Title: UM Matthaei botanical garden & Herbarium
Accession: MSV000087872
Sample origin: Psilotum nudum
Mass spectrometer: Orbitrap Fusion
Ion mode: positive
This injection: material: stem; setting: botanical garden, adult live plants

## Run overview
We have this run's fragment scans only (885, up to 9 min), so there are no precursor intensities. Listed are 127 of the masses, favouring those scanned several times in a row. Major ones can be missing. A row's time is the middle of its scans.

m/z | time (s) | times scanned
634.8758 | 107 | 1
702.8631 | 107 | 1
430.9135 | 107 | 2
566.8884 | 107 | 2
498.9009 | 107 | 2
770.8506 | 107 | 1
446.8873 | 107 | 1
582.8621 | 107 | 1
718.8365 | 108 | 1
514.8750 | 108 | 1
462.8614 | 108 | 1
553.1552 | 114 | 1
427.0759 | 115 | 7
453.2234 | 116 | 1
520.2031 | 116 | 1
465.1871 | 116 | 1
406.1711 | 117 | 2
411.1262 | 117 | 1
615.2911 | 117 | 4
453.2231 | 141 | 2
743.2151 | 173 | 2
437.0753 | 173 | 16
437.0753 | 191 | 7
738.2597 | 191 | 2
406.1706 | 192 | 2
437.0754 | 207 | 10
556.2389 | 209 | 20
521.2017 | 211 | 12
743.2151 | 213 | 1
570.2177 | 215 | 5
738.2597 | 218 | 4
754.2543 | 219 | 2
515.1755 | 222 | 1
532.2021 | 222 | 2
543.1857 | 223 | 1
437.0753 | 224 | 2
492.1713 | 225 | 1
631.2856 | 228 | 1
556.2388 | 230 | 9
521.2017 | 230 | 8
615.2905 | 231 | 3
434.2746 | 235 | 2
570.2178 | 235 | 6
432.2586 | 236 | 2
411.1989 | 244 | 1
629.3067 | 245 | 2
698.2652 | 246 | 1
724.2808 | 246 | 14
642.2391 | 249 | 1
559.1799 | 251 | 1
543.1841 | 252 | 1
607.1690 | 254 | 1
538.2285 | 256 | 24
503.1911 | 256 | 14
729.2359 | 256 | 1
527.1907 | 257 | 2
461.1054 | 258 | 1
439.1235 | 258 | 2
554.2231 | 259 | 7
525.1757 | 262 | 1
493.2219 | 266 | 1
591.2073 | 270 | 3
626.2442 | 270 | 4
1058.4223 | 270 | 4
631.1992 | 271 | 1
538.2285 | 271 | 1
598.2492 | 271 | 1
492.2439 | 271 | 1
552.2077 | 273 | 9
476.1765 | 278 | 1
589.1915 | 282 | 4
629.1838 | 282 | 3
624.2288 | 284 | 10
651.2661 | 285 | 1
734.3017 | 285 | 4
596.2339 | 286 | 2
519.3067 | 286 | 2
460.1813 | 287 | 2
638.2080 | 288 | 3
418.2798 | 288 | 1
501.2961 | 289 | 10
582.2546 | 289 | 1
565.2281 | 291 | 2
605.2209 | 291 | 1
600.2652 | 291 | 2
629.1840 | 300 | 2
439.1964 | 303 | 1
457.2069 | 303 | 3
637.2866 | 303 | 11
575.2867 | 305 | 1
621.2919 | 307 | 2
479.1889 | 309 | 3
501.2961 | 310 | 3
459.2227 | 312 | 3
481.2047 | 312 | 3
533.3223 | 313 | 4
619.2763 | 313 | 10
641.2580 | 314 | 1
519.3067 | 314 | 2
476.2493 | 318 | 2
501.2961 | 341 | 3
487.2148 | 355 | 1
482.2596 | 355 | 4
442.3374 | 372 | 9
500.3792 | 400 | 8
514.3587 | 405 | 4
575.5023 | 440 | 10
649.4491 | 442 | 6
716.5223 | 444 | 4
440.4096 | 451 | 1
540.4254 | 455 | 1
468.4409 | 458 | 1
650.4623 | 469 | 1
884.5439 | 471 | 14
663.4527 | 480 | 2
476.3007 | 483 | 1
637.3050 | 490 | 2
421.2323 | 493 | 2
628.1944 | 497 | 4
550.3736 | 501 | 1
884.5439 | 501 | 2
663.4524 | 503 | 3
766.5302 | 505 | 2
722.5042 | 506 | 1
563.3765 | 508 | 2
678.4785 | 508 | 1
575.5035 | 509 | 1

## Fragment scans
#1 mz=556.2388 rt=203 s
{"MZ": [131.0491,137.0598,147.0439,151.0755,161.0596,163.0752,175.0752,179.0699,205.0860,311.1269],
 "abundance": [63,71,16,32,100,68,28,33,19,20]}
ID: Tentatively COc1cc(C(OC2OC(CO)C(O)C(O)C2O)C(CO)Oc2ccc(C=CCO)cc2OC)ccc1O or a related isomer (C26H34O12, [M+NH4]+). Estimated probability 0.53.
Peak formulas, by exact mass: 205.0860 C12H13O3+; 179.0699 C10H11O3+; 175.0752 C11H11O2+; 163.0752 C10H11O2+; 161.0596 C10H9O2+; 151.0755 C9H11O2+; 147.0439 C9H7O2+; 137.0598 C8H9O2+; 131.0491 C9H7O+

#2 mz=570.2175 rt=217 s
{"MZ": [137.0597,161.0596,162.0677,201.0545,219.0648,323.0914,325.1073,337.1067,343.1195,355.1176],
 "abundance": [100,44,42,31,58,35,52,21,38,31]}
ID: C26H36NO13+; most likely C26H32O13 as [M+NH4]+. No structure assigned. Estimated probability 0.98.
Peak formulas, by exact mass: 343.1195 C19H19O6+; 219.0648 C12H11O4+; 201.0545 C12H9O3+; 162.0677 C10H10O2+•; 161.0596 C10H9O2+; 137.0597 C8H9O2+
Ranked candidates for C26H32O13 [M+NH4]+: COc1cc(C=CC(=O)O)ccc1OC(CO)C(O)c1ccc(OC2OC(CO)C(O)C(O)C2O)c(OC)c1: 8%; COc1cc(C(OC2OC(CO)C(O)C(O)C2O)C(CO)Oc2ccc(C=CC(=O)O)cc2OC)ccc1O (in silico): 5%; something else: 87%

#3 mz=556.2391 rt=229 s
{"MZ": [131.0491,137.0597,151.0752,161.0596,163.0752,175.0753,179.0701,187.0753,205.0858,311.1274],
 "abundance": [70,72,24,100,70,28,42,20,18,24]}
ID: Tentatively COc1cc(C(OC2OC(CO)C(O)C(O)C2O)C(CO)Oc2ccc(C=CCO)cc2OC)ccc1O or a related isomer (C26H34O12, [M+NH4]+). Estimated probability 0.53.
Peak formulas, by exact mass: 205.0858 C12H13O3+; 187.0753 C12H11O2+; 179.0701 C10H11O3+; 175.0753 C11H11O2+; 163.0752 C10H11O2+; 161.0596 C10H9O2+; 151.0752 C9H11O2+; 137.0597 C8H9O2+; 131.0491 C9H7O+

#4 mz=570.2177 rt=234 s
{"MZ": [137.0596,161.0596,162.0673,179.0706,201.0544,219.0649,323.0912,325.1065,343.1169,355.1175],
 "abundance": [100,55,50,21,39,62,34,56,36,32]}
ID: C26H36NO13+; most likely C26H32O13 as [M+NH4]+. No structure assigned. Estimated probability 0.99.
Peak formulas, by exact mass: 343.1169 C19H19O6+; 219.0649 C12H11O4+; 201.0544 C12H9O3+; 179.0706 C10H11O3+; 162.0673 C10H10O2+•; 161.0596 C10H9O2+; 137.0596 C8H9O2+
Ranked candidates for C26H32O13 [M+NH4]+: COc1cc(C=CC(=O)O)ccc1OC(CO)C(O)c1ccc(OC2OC(CO)C(O)C(O)C2O)c(OC)c1: 8%; COc1cc(C(OC2OC(CO)C(O)C(O)C2O)C(CO)Oc2ccc(C=CC(=O)O)cc2OC)ccc1O (in silico): 5%; something else: 87%

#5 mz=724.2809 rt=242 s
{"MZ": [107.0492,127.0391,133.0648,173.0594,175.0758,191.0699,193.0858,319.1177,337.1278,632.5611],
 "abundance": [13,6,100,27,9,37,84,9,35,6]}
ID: C34H46NO16+; most likely C34H42O16 as [M+NH4]+. No structure assigned. Estimated probability 0.88.
Peak formulas, by exact mass: 337.1278 C17H21O7+; 319.1177 C17H19O6+; 193.0858 C11H13O3+; 191.0699 C11H11O3+; 175.0758 C11H11O2+; 173.0594 C11H9O2+; 133.0648 C9H9O+; 127.0391 C6H7O3+; 107.0492 C7H7O+

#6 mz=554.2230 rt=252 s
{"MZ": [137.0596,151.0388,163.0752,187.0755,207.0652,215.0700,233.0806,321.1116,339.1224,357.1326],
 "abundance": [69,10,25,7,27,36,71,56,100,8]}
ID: C26H36NO12+; most likely C26H32O12 as [M+NH4]+. No structure assigned. Estimated probability 0.99.
Peak formulas, by exact mass: 357.1326 C20H21O6+ loss of C6H15NO6; 233.0806 C13H13O4+; 215.0700 C13H11O3+; 207.0652 C11H11O4+; 187.0755 C12H11O2+; 163.0752 C10H11O2+; 151.0388 C8H7O3+; 137.0596 C8H9O2+

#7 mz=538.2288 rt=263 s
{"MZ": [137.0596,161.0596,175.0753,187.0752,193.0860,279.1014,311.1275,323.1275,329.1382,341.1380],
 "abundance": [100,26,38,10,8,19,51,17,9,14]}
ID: Dehydrodiconiferyl alcohol 4-O-beta-D-glucopyranoside, C26H32O11, [M+NH4]+, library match (level 2). SMILES C(O)C1OC(Oc2ccc(C3Oc4c(OC)cc(C=CCO)cc4C3CO)cc2OC)C(O)C(O)C1O No standard was run, so an isomer is possible. (Phenylpropanoids and polyketides / 2-arylbenzofuran flavonoids).
Peak formulas, by exact mass: 341.1380 C20H21O5+ loss of C6H15NO6; 329.1382 C19H21O5+; 311.1275 C19H19O4+; 279.1014 C18H15O3+; 193.0860 C11H13O3+; 187.0752 C12H11O2+; 175.0753 C11H11O2+; 161.0596 C10H9O2+; 137.0596 C8H9O2+

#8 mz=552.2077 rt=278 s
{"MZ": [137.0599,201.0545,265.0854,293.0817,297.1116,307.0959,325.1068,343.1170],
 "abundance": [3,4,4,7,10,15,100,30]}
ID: C26H34NO12+; most likely C26H30O12 as [M+NH4]+. No structure assigned. Estimated probability 0.99.
Peak formulas, by exact mass: 343.1170 C19H19O6+; 325.1068 C19H17O5+; 297.1116 C18H17O4+; 293.0817 C18H13O4+; 201.0545 C12H9O3+
Ranked candidates for C26H30O12 [M+NH4]+: COc1cc(C2Oc3c(OC)cc(C=CC(=O)OC4OC(CO)C(O)C(O)C4O)cc3C2CO)ccc1O (in silico): 6%; Aegineoside, COc1cc(C2Oc3c(OC)cc(C=CC(=O)O)cc3C2CO)ccc1OC1OC(CO)C(O)C(O)C1O: 4%; something else: 90%

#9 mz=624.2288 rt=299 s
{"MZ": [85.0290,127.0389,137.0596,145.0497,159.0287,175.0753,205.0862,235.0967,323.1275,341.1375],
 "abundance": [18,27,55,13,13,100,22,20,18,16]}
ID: C29H38NO14+; most likely C29H34O14 as [M+NH4]+. No structure assigned. Estimated probability 1.00. Class: Lignan glycosides.
Peak formulas, by exact mass: 341.1375 C20H21O5+; 323.1275 C20H19O4+; 235.0967 C13H15O4+; 205.0862 C12H13O3+; 175.0753 C11H11O2+; 159.0287 C6H7O5+; 145.0497 C6H9O4+; 137.0596 C8H9O2+; 127.0389 C6H7O3+; 85.0290 C4H5O2+
Ranked candidates for C29H34O14 [M+NH4]+: COc1cc(C2OCC3C(c4ccc(OC5OC(COC(=O)CC(=O)O)C(O)C(O)C5O)c(OC)c4)OCC23)ccc1O (in silico): 15%; something else: 85%

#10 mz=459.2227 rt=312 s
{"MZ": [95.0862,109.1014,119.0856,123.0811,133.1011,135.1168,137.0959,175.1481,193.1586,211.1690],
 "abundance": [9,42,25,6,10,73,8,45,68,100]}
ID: Tentatively CC1=CC(=O)CC(C)(C)C1CCC(C)OC1OC(COC(=O)CC(=O)O)C(O)C(O)C1O or a related isomer (C22H34O10, [M+H]+). Estimated probability 0.70. Class: Fatty Acyls.
Peak formulas, by exact mass: 211.1690 C13H23O2+; 193.1586 C13H21O+; 175.1481 C13H19+; 137.0959 C9H13O+; 135.1168 C10H15+; 133.1011 C10H13+; 123.0811 C8H11O+; 119.0856 C9H11+; 109.1014 C8H13+; 95.0862 C7H11+

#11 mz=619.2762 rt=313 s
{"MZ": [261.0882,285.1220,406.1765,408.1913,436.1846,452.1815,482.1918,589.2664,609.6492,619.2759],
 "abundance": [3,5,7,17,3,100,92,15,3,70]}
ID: C33H39N4O8+; most likely C33H38N4O8 as [M+H]+. No structure assigned. Estimated probability 0.75.
Peak formulas, by exact mass: 619.2759 precursor; 589.2664 C32H37N4O7+ loss of CH2O; 482.1918 C25H28N3O7+ loss of C8H11NO; 452.1815 C24H26N3O6+ loss of C9H13NO2; 408.1913 C23H26N3O4+; 406.1765 C23H24N3O4+

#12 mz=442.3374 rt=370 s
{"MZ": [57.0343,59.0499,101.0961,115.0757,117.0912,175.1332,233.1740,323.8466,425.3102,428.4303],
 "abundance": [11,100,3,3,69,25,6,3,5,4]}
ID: Likely PPG (7), CC(O)COC(C)COC(C)COC(C)COC(C)COC(C)COC(C)CO (C21H44O8, [M+NH4]+). Estimated probability 0.86. Class: Organooxygen compounds.
Peak formulas, by exact mass: 425.3102 C21H45O8+ loss of NH3; 233.1740 C12H25O4+; 175.1332 C9H19O3+; 117.0912 C6H13O2+; 59.0499 C3H7O+; 57.0343 C3H5O+
Ranked candidates for C21H44O8 [M+NH4]+: PPG (7), CC(O)COC(C)COC(C)COC(C)COC(C)COC(C)COC(C)CO: 86%; CC(O)COCC(C)OCC(C)OCC(C)OCC(C)OCC(C)OCC(C)O: 3%; something else: 11%

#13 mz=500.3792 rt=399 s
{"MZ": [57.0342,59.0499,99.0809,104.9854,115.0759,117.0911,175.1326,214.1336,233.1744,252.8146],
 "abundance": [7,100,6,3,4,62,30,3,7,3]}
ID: Likely PPG (8), CC(O)COC(C)COC(C)COC(C)COC(C)COC(C)COC(C)COC(C)CO (C24H50O9, [M+NH4]+). Estimated probability 0.72. Class: Organooxygen compounds.
Peak formulas, by exact mass: 233.1744 C12H25O4+; 175.1326 C9H19O3+; 117.0911 C6H13O2+; 115.0759 C6H11O2+; 99.0809 C6H11O+; 59.0499 C3H7O+; 57.0342 C3H5O+
Ranked candidates for C24H50O9 [M+NH4]+: PPG (8), CC(O)COC(C)COC(C)COC(C)COC(C)COC(C)COC(C)COC(C)CO: 72%; CC(O)COC(C)COC(C)COC(C)COCC(C)OCC(C)OCC(C)OCC(C)O: 6%; something else: 22%

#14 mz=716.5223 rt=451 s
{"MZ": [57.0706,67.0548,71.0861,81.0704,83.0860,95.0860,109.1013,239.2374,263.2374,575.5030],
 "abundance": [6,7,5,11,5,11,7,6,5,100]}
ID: Level 3: PE 34:2 | C39H74NO8P | [M+H]+.
Peak formulas, by exact mass: 575.5030 C37H67O4+ loss of C2H8NO4P; 263.2374 C18H31O+; 239.2374 C16H31O+; 109.1013 C8H13+; 95.0860 C7H11+; 83.0860 C6H11+; 81.0704 C6H9+; 71.0861 C5H11+; 67.0548 C5H7+; 57.0706 C4H9+

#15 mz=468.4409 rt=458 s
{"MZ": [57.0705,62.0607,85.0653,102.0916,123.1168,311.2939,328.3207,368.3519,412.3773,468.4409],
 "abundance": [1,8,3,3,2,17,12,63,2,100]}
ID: Likely CCCCCCCCCCCCCCCCCC(=O)OCCN1C(C)(C)CC(O)CC1(C)C or a close isomer (C29H57NO3, [M+H]+). Estimated probability 0.71. Class: Fatty Acyls.
Peak formulas, by exact mass: 468.4409 precursor; 368.3519 C23H46NO2+ loss of C6H12O; 328.3207 C20H42NO2+ loss of C9H16O; 311.2939 C20H39O2+ loss of C9H19NO; 102.0916 C5H12NO+; 85.0653 C5H9O+; 62.0607 C2H8NO+

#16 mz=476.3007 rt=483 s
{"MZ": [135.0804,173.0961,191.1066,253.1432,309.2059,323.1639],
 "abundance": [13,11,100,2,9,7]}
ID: Likely CCCCOCCOCC(O)COc1ccc(C(C)(C)c2ccc(OCC3CO3)cc2)cc1 (C27H38O6, [M+NH4]+). Estimated probability 0.78. Class: Benzene and substituted derivatives.
Peak formulas, by exact mass: 309.2059 C18H29O4+ (piece *C(C)(C)c1ccc(OCC(O)COCCOCCCC)cc1); 191.1066 C12H15O2+ (piece *C(C)(C)c1ccc(OCC2CO2)cc1); 173.0961 C12H13O+; 135.0804 C9H11O+
Ranked candidates for C27H38O6 [M+NH4]+: CCCCOCCOCC(O)COc1ccc(C(C)(C)c2ccc(OCC3CO3)cc2)cc1: 78%; something else: 22%

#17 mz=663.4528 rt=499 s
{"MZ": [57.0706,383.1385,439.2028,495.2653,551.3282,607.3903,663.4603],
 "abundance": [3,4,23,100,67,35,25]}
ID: Putatively Tris(2,4-di-tert-butylphenyl)phosphate (C42H63O4P, [M+H]+): CC(C)(C)c1ccc(OP(=O)(Oc2ccc(C(C)(C)C)cc2C(C)(C)C)Oc2ccc(C(C)(C)C)cc2C(C)(C)C)c(C(C)(C)C)c1. (Organic phosphoric acids and derivatives).
Peak formulas, by exact mass: 663.4603 precursor; 607.3903 C38H56O4P+ loss of C4H8; 551.3282 C34H48O4P+ loss of C8H16; 495.2653 C30H40O4P+ loss of C12H24; 439.2028 C26H32O4P+

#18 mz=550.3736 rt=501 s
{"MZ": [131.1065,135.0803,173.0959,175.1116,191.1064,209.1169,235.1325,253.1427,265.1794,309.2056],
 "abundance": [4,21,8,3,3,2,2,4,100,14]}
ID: Tentatively CCCCOCCOCC(O)COc1ccc(C(C)(C)c2ccc(OCC(O)COCCCC)cc2)cc1 (C31H48O7, [M+NH4]+). Estimated probability 0.65. Class: Benzene and substituted derivatives.
Peak formulas, by exact mass: 309.2056 C18H29O4+; 265.1794 C16H25O3+; 253.1427 C14H21O4+; 173.0959 C12H13O+; 135.0803 C9H11O+
Ranked candidates for C31H48O7 [M+NH4]+: CCCCOCCOCC(O)COc1ccc(C(C)(C)c2ccc(OCC(O)COCCCC)cc2)cc1: 65%; CC(C)COCCOCC(O)COc1ccc(C(C)(C)c2ccc(OCC(O)COCC(C)C)cc2)cc1 (in silico): 3%; something else: 32%

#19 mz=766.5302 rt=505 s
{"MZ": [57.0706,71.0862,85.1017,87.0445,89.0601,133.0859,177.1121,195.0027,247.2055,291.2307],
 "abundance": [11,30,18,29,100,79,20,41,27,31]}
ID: Tentatively CCCCCCCCCc1ccc(OCCOCCOCCOCCOCCOCCOCCOCCOCCOCCOCCOCCO)cc1 or a related isomer (C39H72O13, [M+NH4]+). Estimated probability 0.53. Class: Phenol ethers.
Peak formulas, by exact mass: 291.2307 C19H31O2+; 247.2055 C17H27O+; 177.1121 C8H17O4+; 133.0859 C6H13O3+; 89.0601 C4H9O2+; 87.0445 C4H7O2+; 85.1017 C6H13+; 71.0862 C5H11+; 57.0706 C4H9+
Ranked candidates for C39H72O13 [M+NH4]+: CCCCCCCCCc1ccc(OCCOCCOCCOCCOCCOCCOCCOCCOCCOCCOCCOCCO)cc1: 34%; CCCCCCC(C)(C)c1ccc(OCCOCCOCCOCCOCCOCCOCCOCCOCCOCCOCCOCCO)cc1: 10%; CCC(C)CCC(CC)c1ccc(OCCOCCOCCOCCOCCOCCOCCOCCOCCOCCOCCOCCO)cc1: 6%; CCCCC(CCCC)c1ccc(OCCOCCOCCOCCOCCOCCOCCOCCOCCOCCOCCOCCO)cc1: 3%; something else: 47%

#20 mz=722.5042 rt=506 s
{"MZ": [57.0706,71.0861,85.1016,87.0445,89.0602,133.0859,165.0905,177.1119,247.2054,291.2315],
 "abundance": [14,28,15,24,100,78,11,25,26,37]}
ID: Tentatively CCCCCCCCCc1ccc(OCCOCCOCCOCCOCCOCCOCCOCCOCCOCCOCCO)cc1 or a related isomer (C37H68O12, [M+NH4]+). Estimated probability 0.53. Class: Phenol ethers.
Peak formulas, by exact mass: 291.2315 C19H31O2+; 247.2054 C17H27O+; 177.1119 C8H17O4+; 165.0905 C10H13O2+; 133.0859 C6H13O3+; 89.0602 C4H9O2+; 87.0445 C4H7O2+; 85.1016 C6H13+; 71.0861 C5H11+; 57.0706 C4H9+
Ranked candidates for C37H68O12 [M+NH4]+: CCCCCCCCCc1ccc(OCCOCCOCCOCCOCCOCCOCCOCCOCCOCCOCCO)cc1: 37%; CCCCCCC(C)(C)c1ccc(OCCOCCOCCOCCOCCOCCOCCOCCOCCOCCOCCO)cc1: 11%; CCC(C)CCC(CC)c1ccc(OCCOCCOCCOCCOCCOCCOCCOCCOCCOCCOCCO)cc1: 6%; something else: 46%

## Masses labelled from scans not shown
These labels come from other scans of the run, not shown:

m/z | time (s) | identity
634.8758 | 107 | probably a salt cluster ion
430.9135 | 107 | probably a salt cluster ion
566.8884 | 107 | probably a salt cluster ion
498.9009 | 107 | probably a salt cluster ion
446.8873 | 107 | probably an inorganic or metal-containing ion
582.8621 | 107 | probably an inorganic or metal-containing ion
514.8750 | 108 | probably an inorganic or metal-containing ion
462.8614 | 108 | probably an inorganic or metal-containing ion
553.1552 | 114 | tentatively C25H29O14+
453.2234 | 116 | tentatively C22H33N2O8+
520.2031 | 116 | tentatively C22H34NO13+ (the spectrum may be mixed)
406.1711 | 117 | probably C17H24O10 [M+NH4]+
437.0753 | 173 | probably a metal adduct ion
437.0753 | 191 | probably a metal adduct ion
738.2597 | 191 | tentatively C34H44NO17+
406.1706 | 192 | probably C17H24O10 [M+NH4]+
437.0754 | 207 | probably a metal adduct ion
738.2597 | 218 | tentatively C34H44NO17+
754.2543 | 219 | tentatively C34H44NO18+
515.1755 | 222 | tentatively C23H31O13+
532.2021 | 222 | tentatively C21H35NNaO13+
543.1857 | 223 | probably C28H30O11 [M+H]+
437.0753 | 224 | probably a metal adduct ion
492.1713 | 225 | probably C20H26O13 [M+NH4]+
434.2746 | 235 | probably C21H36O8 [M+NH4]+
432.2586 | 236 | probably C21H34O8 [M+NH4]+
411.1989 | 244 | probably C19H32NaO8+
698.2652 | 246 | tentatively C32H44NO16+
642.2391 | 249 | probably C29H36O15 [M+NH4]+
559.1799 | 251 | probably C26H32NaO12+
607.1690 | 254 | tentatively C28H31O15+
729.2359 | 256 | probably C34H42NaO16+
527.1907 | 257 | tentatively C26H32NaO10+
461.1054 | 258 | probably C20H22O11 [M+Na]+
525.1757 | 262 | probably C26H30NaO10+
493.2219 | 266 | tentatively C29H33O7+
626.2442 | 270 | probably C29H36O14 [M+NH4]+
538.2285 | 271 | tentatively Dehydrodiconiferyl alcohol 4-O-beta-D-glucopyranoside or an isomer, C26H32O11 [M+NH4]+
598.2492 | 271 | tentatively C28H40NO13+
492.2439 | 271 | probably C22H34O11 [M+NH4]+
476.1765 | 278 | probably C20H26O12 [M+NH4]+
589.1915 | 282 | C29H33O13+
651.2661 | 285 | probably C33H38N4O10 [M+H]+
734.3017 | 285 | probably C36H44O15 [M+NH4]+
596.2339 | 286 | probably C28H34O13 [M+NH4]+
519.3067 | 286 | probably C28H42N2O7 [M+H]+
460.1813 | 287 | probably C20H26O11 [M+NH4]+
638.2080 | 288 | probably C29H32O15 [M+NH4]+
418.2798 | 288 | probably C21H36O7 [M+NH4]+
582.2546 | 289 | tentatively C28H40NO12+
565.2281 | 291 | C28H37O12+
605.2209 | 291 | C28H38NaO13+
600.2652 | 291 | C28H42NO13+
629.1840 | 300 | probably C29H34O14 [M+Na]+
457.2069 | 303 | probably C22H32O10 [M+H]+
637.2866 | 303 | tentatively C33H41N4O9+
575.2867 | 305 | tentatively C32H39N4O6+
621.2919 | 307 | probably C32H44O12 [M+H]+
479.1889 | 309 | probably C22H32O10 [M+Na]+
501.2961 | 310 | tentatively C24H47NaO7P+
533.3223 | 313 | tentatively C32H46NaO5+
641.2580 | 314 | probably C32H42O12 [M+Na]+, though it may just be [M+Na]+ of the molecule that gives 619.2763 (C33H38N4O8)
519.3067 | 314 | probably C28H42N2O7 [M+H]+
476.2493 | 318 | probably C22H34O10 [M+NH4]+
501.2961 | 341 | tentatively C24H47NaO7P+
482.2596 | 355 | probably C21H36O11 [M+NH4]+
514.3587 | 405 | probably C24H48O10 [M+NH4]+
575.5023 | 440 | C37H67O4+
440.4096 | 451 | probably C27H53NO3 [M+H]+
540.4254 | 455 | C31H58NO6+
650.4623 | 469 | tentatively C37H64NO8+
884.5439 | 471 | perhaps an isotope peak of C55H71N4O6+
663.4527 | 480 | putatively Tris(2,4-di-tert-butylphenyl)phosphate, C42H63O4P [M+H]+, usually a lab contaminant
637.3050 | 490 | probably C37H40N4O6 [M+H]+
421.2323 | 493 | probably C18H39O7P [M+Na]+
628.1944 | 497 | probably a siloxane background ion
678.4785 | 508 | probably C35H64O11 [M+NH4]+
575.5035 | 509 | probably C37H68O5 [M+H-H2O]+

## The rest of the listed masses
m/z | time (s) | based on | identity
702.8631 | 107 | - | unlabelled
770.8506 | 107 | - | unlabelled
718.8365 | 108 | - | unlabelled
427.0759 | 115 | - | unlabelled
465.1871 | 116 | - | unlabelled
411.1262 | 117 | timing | probably [M+Na]+ of the molecule that gives 406.1711 (C17H24O10)
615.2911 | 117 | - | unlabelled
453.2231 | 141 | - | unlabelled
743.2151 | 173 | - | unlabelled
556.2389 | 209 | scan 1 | tentatively COc1cc(C(OC2OC(CO)C(O)C(O)C2O)C(CO)Oc2ccc(C=CCO)cc2OC)ccc1O or an isomer, C26H34O12 [M+NH4]+
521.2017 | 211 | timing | probably [M+H-H2O]+ of the molecule that gives 556.2389 (C26H34O12)
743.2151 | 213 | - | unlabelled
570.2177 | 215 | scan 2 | probably C26H32O13 [M+NH4]+
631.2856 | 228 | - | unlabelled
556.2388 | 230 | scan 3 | tentatively COc1cc(C(OC2OC(CO)C(O)C(O)C2O)C(CO)Oc2ccc(C=CCO)cc2OC)ccc1O or an isomer, C26H34O12 [M+NH4]+
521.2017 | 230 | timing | probably [M+H-H2O]+ of the molecule that gives 556.2388 (C26H34O12)
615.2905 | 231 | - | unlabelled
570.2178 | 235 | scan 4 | probably C26H32O13 [M+NH4]+
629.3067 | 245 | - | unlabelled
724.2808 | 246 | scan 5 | probably C34H42O16 [M+NH4]+
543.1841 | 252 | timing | probably [M+Na]+ of the molecule that gives 538.2285 (C26H32O11)
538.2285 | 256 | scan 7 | putatively Dehydrodiconiferyl alcohol 4-O-beta-D-glucopyranoside or an isomer, C26H32O11 [M+NH4]+
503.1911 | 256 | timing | probably [M+H-H2O]+ of the molecule that gives 538.2285 (C26H32O11)
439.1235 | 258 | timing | probably [M+H]+ of the molecule that gives 461.1054 (C20H22O11)
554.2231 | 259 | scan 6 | probably C26H32O12 [M+NH4]+
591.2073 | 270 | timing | probably [M+H-H2O]+ of the molecule that gives 626.2442 (C29H36O14)
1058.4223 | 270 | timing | probably [2M+NH4]+ of the molecule that gives 538.2285 (C26H32O11)
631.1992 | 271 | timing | probably [M+Na]+ of the molecule that gives 626.2442 (C29H36O14)
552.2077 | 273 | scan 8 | probably C26H30O12 [M+NH4]+
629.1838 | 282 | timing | probably [M+Na]+ of the molecule that gives 624.2288 (C29H34O14)
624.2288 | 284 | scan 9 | probably C29H34O14 [M+NH4]+
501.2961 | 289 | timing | probably [M+H-H2O]+ of the molecule that gives 519.3067 (C28H42N2O7)
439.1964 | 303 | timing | probably [M+H-H2O]+ of the molecule that gives 457.2069 (C22H32O10)
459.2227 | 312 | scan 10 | tentatively CC1=CC(=O)CC(C)(C)C1CCC(C)OC1OC(COC(=O)CC(=O)O)C(O)C(O)C1O or an isomer, C22H34O10 [M+H]+
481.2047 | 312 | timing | probably [M+Na]+ of the molecule that gives 459.2227 (C22H34O10)
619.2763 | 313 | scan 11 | probably C33H38N4O8 [M+H]+
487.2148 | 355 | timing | probably [M+Na]+ of the molecule that gives 482.2596 (C21H36O11)
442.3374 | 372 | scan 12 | likely PPG (7), C21H44O8 [M+NH4]+, usually a lab contaminant
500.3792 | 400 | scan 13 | likely PPG (8), C24H50O9 [M+NH4]+, usually a lab contaminant
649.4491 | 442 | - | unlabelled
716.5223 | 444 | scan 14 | PE 34:2, C39H74NO8P [M+H]+
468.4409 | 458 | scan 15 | likely CCCCCCCCCCCCCCCCCC(=O)OCCN1C(C)(C)CC(O)CC1(C)C or an isomer, C29H57NO3 [M+H]+, usually a lab contaminant
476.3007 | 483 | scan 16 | likely CCCCOCCOCC(O)COc1ccc(C(C)(C)c2ccc(OCC3CO3)cc2)cc1, C27H38O6 [M+NH4]+, usually a lab contaminant
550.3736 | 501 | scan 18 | tentatively CCCCOCCOCC(O)COc1ccc(C(C)(C)c2ccc(OCC(O)COCCCC)cc2)cc1, C31H48O7 [M+NH4]+, usually a lab contaminant
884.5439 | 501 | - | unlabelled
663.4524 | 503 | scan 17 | putatively Tris(2,4-di-tert-butylphenyl)phosphate, C42H63O4P [M+H]+, usually a lab contaminant
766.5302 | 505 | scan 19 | tentatively CCCCCCCCCc1ccc(OCCOCCOCCOCCOCCOCCOCCOCCOCCOCCOCCOCCO)cc1 or an isomer, C39H72O13 [M+NH4]+, usually a lab contaminant
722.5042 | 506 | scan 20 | tentatively CCCCCCCCCc1ccc(OCCOCCOCCOCCOCCOCCOCCOCCOCCOCCOCCO)cc1 or an isomer, C37H68O12 [M+NH4]+, usually a lab contaminant
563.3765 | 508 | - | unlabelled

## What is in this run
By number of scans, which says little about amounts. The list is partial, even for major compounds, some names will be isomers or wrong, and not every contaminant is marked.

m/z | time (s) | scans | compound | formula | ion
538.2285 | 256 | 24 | putatively Dehydrodiconiferyl alcohol 4-O-beta-D-glucopyranoside or an isomer | C26H32O11 | [M+NH4]+
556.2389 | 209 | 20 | tentatively COc1cc(C(OC2OC(CO)C(O)C(O)C2O)C(CO)Oc2ccc(C=CCO)cc2OC)ccc1O or an isomer | C26H34O12 | [M+NH4]+
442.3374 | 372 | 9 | likely PPG (7), usually a lab contaminant | C21H44O8 | [M+NH4]+
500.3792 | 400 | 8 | likely PPG (8), usually a lab contaminant | C24H50O9 | [M+NH4]+
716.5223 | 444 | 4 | PE 34:2 | C39H74NO8P | [M+H]+
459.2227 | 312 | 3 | tentatively CC1=CC(=O)CC(C)(C)C1CCC(C)OC1OC(COC(=O)CC(=O)O)C(O)C(O)C1O or an isomer | C22H34O10 | [M+H]+
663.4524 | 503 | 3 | putatively Tris(2,4-di-tert-butylphenyl)phosphate, usually a lab contaminant | C42H63O4P | [M+H]+
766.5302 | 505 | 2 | tentatively CCCCCCCCCc1ccc(OCCOCCOCCOCCOCCOCCOCCOCCOCCOCCOCCOCCO)cc1 or an isomer, usually a lab contaminant | C39H72O13 | [M+NH4]+
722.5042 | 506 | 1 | tentatively CCCCCCCCCc1ccc(OCCOCCOCCOCCOCCOCCOCCOCCOCCOCCOCCO)cc1 or an isomer, usually a lab contaminant | C37H68O12 | [M+NH4]+
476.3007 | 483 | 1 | likely CCCCOCCOCC(O)COc1ccc(C(C)(C)c2ccc(OCC3CO3)cc2)cc1, usually a lab contaminant | C27H38O6 | [M+NH4]+
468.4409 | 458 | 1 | likely CCCCCCCCCCCCCCCCCC(=O)OCCN1C(C)(C)CC(O)CC1(C)C or an isomer, usually a lab contaminant | C29H57NO3 | [M+H]+
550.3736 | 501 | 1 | tentatively CCCCOCCOCC(O)COc1ccc(C(C)(C)c2ccc(OCC(O)COCCCC)cc2)cc1, usually a lab contaminant | C31H48O7 | [M+NH4]+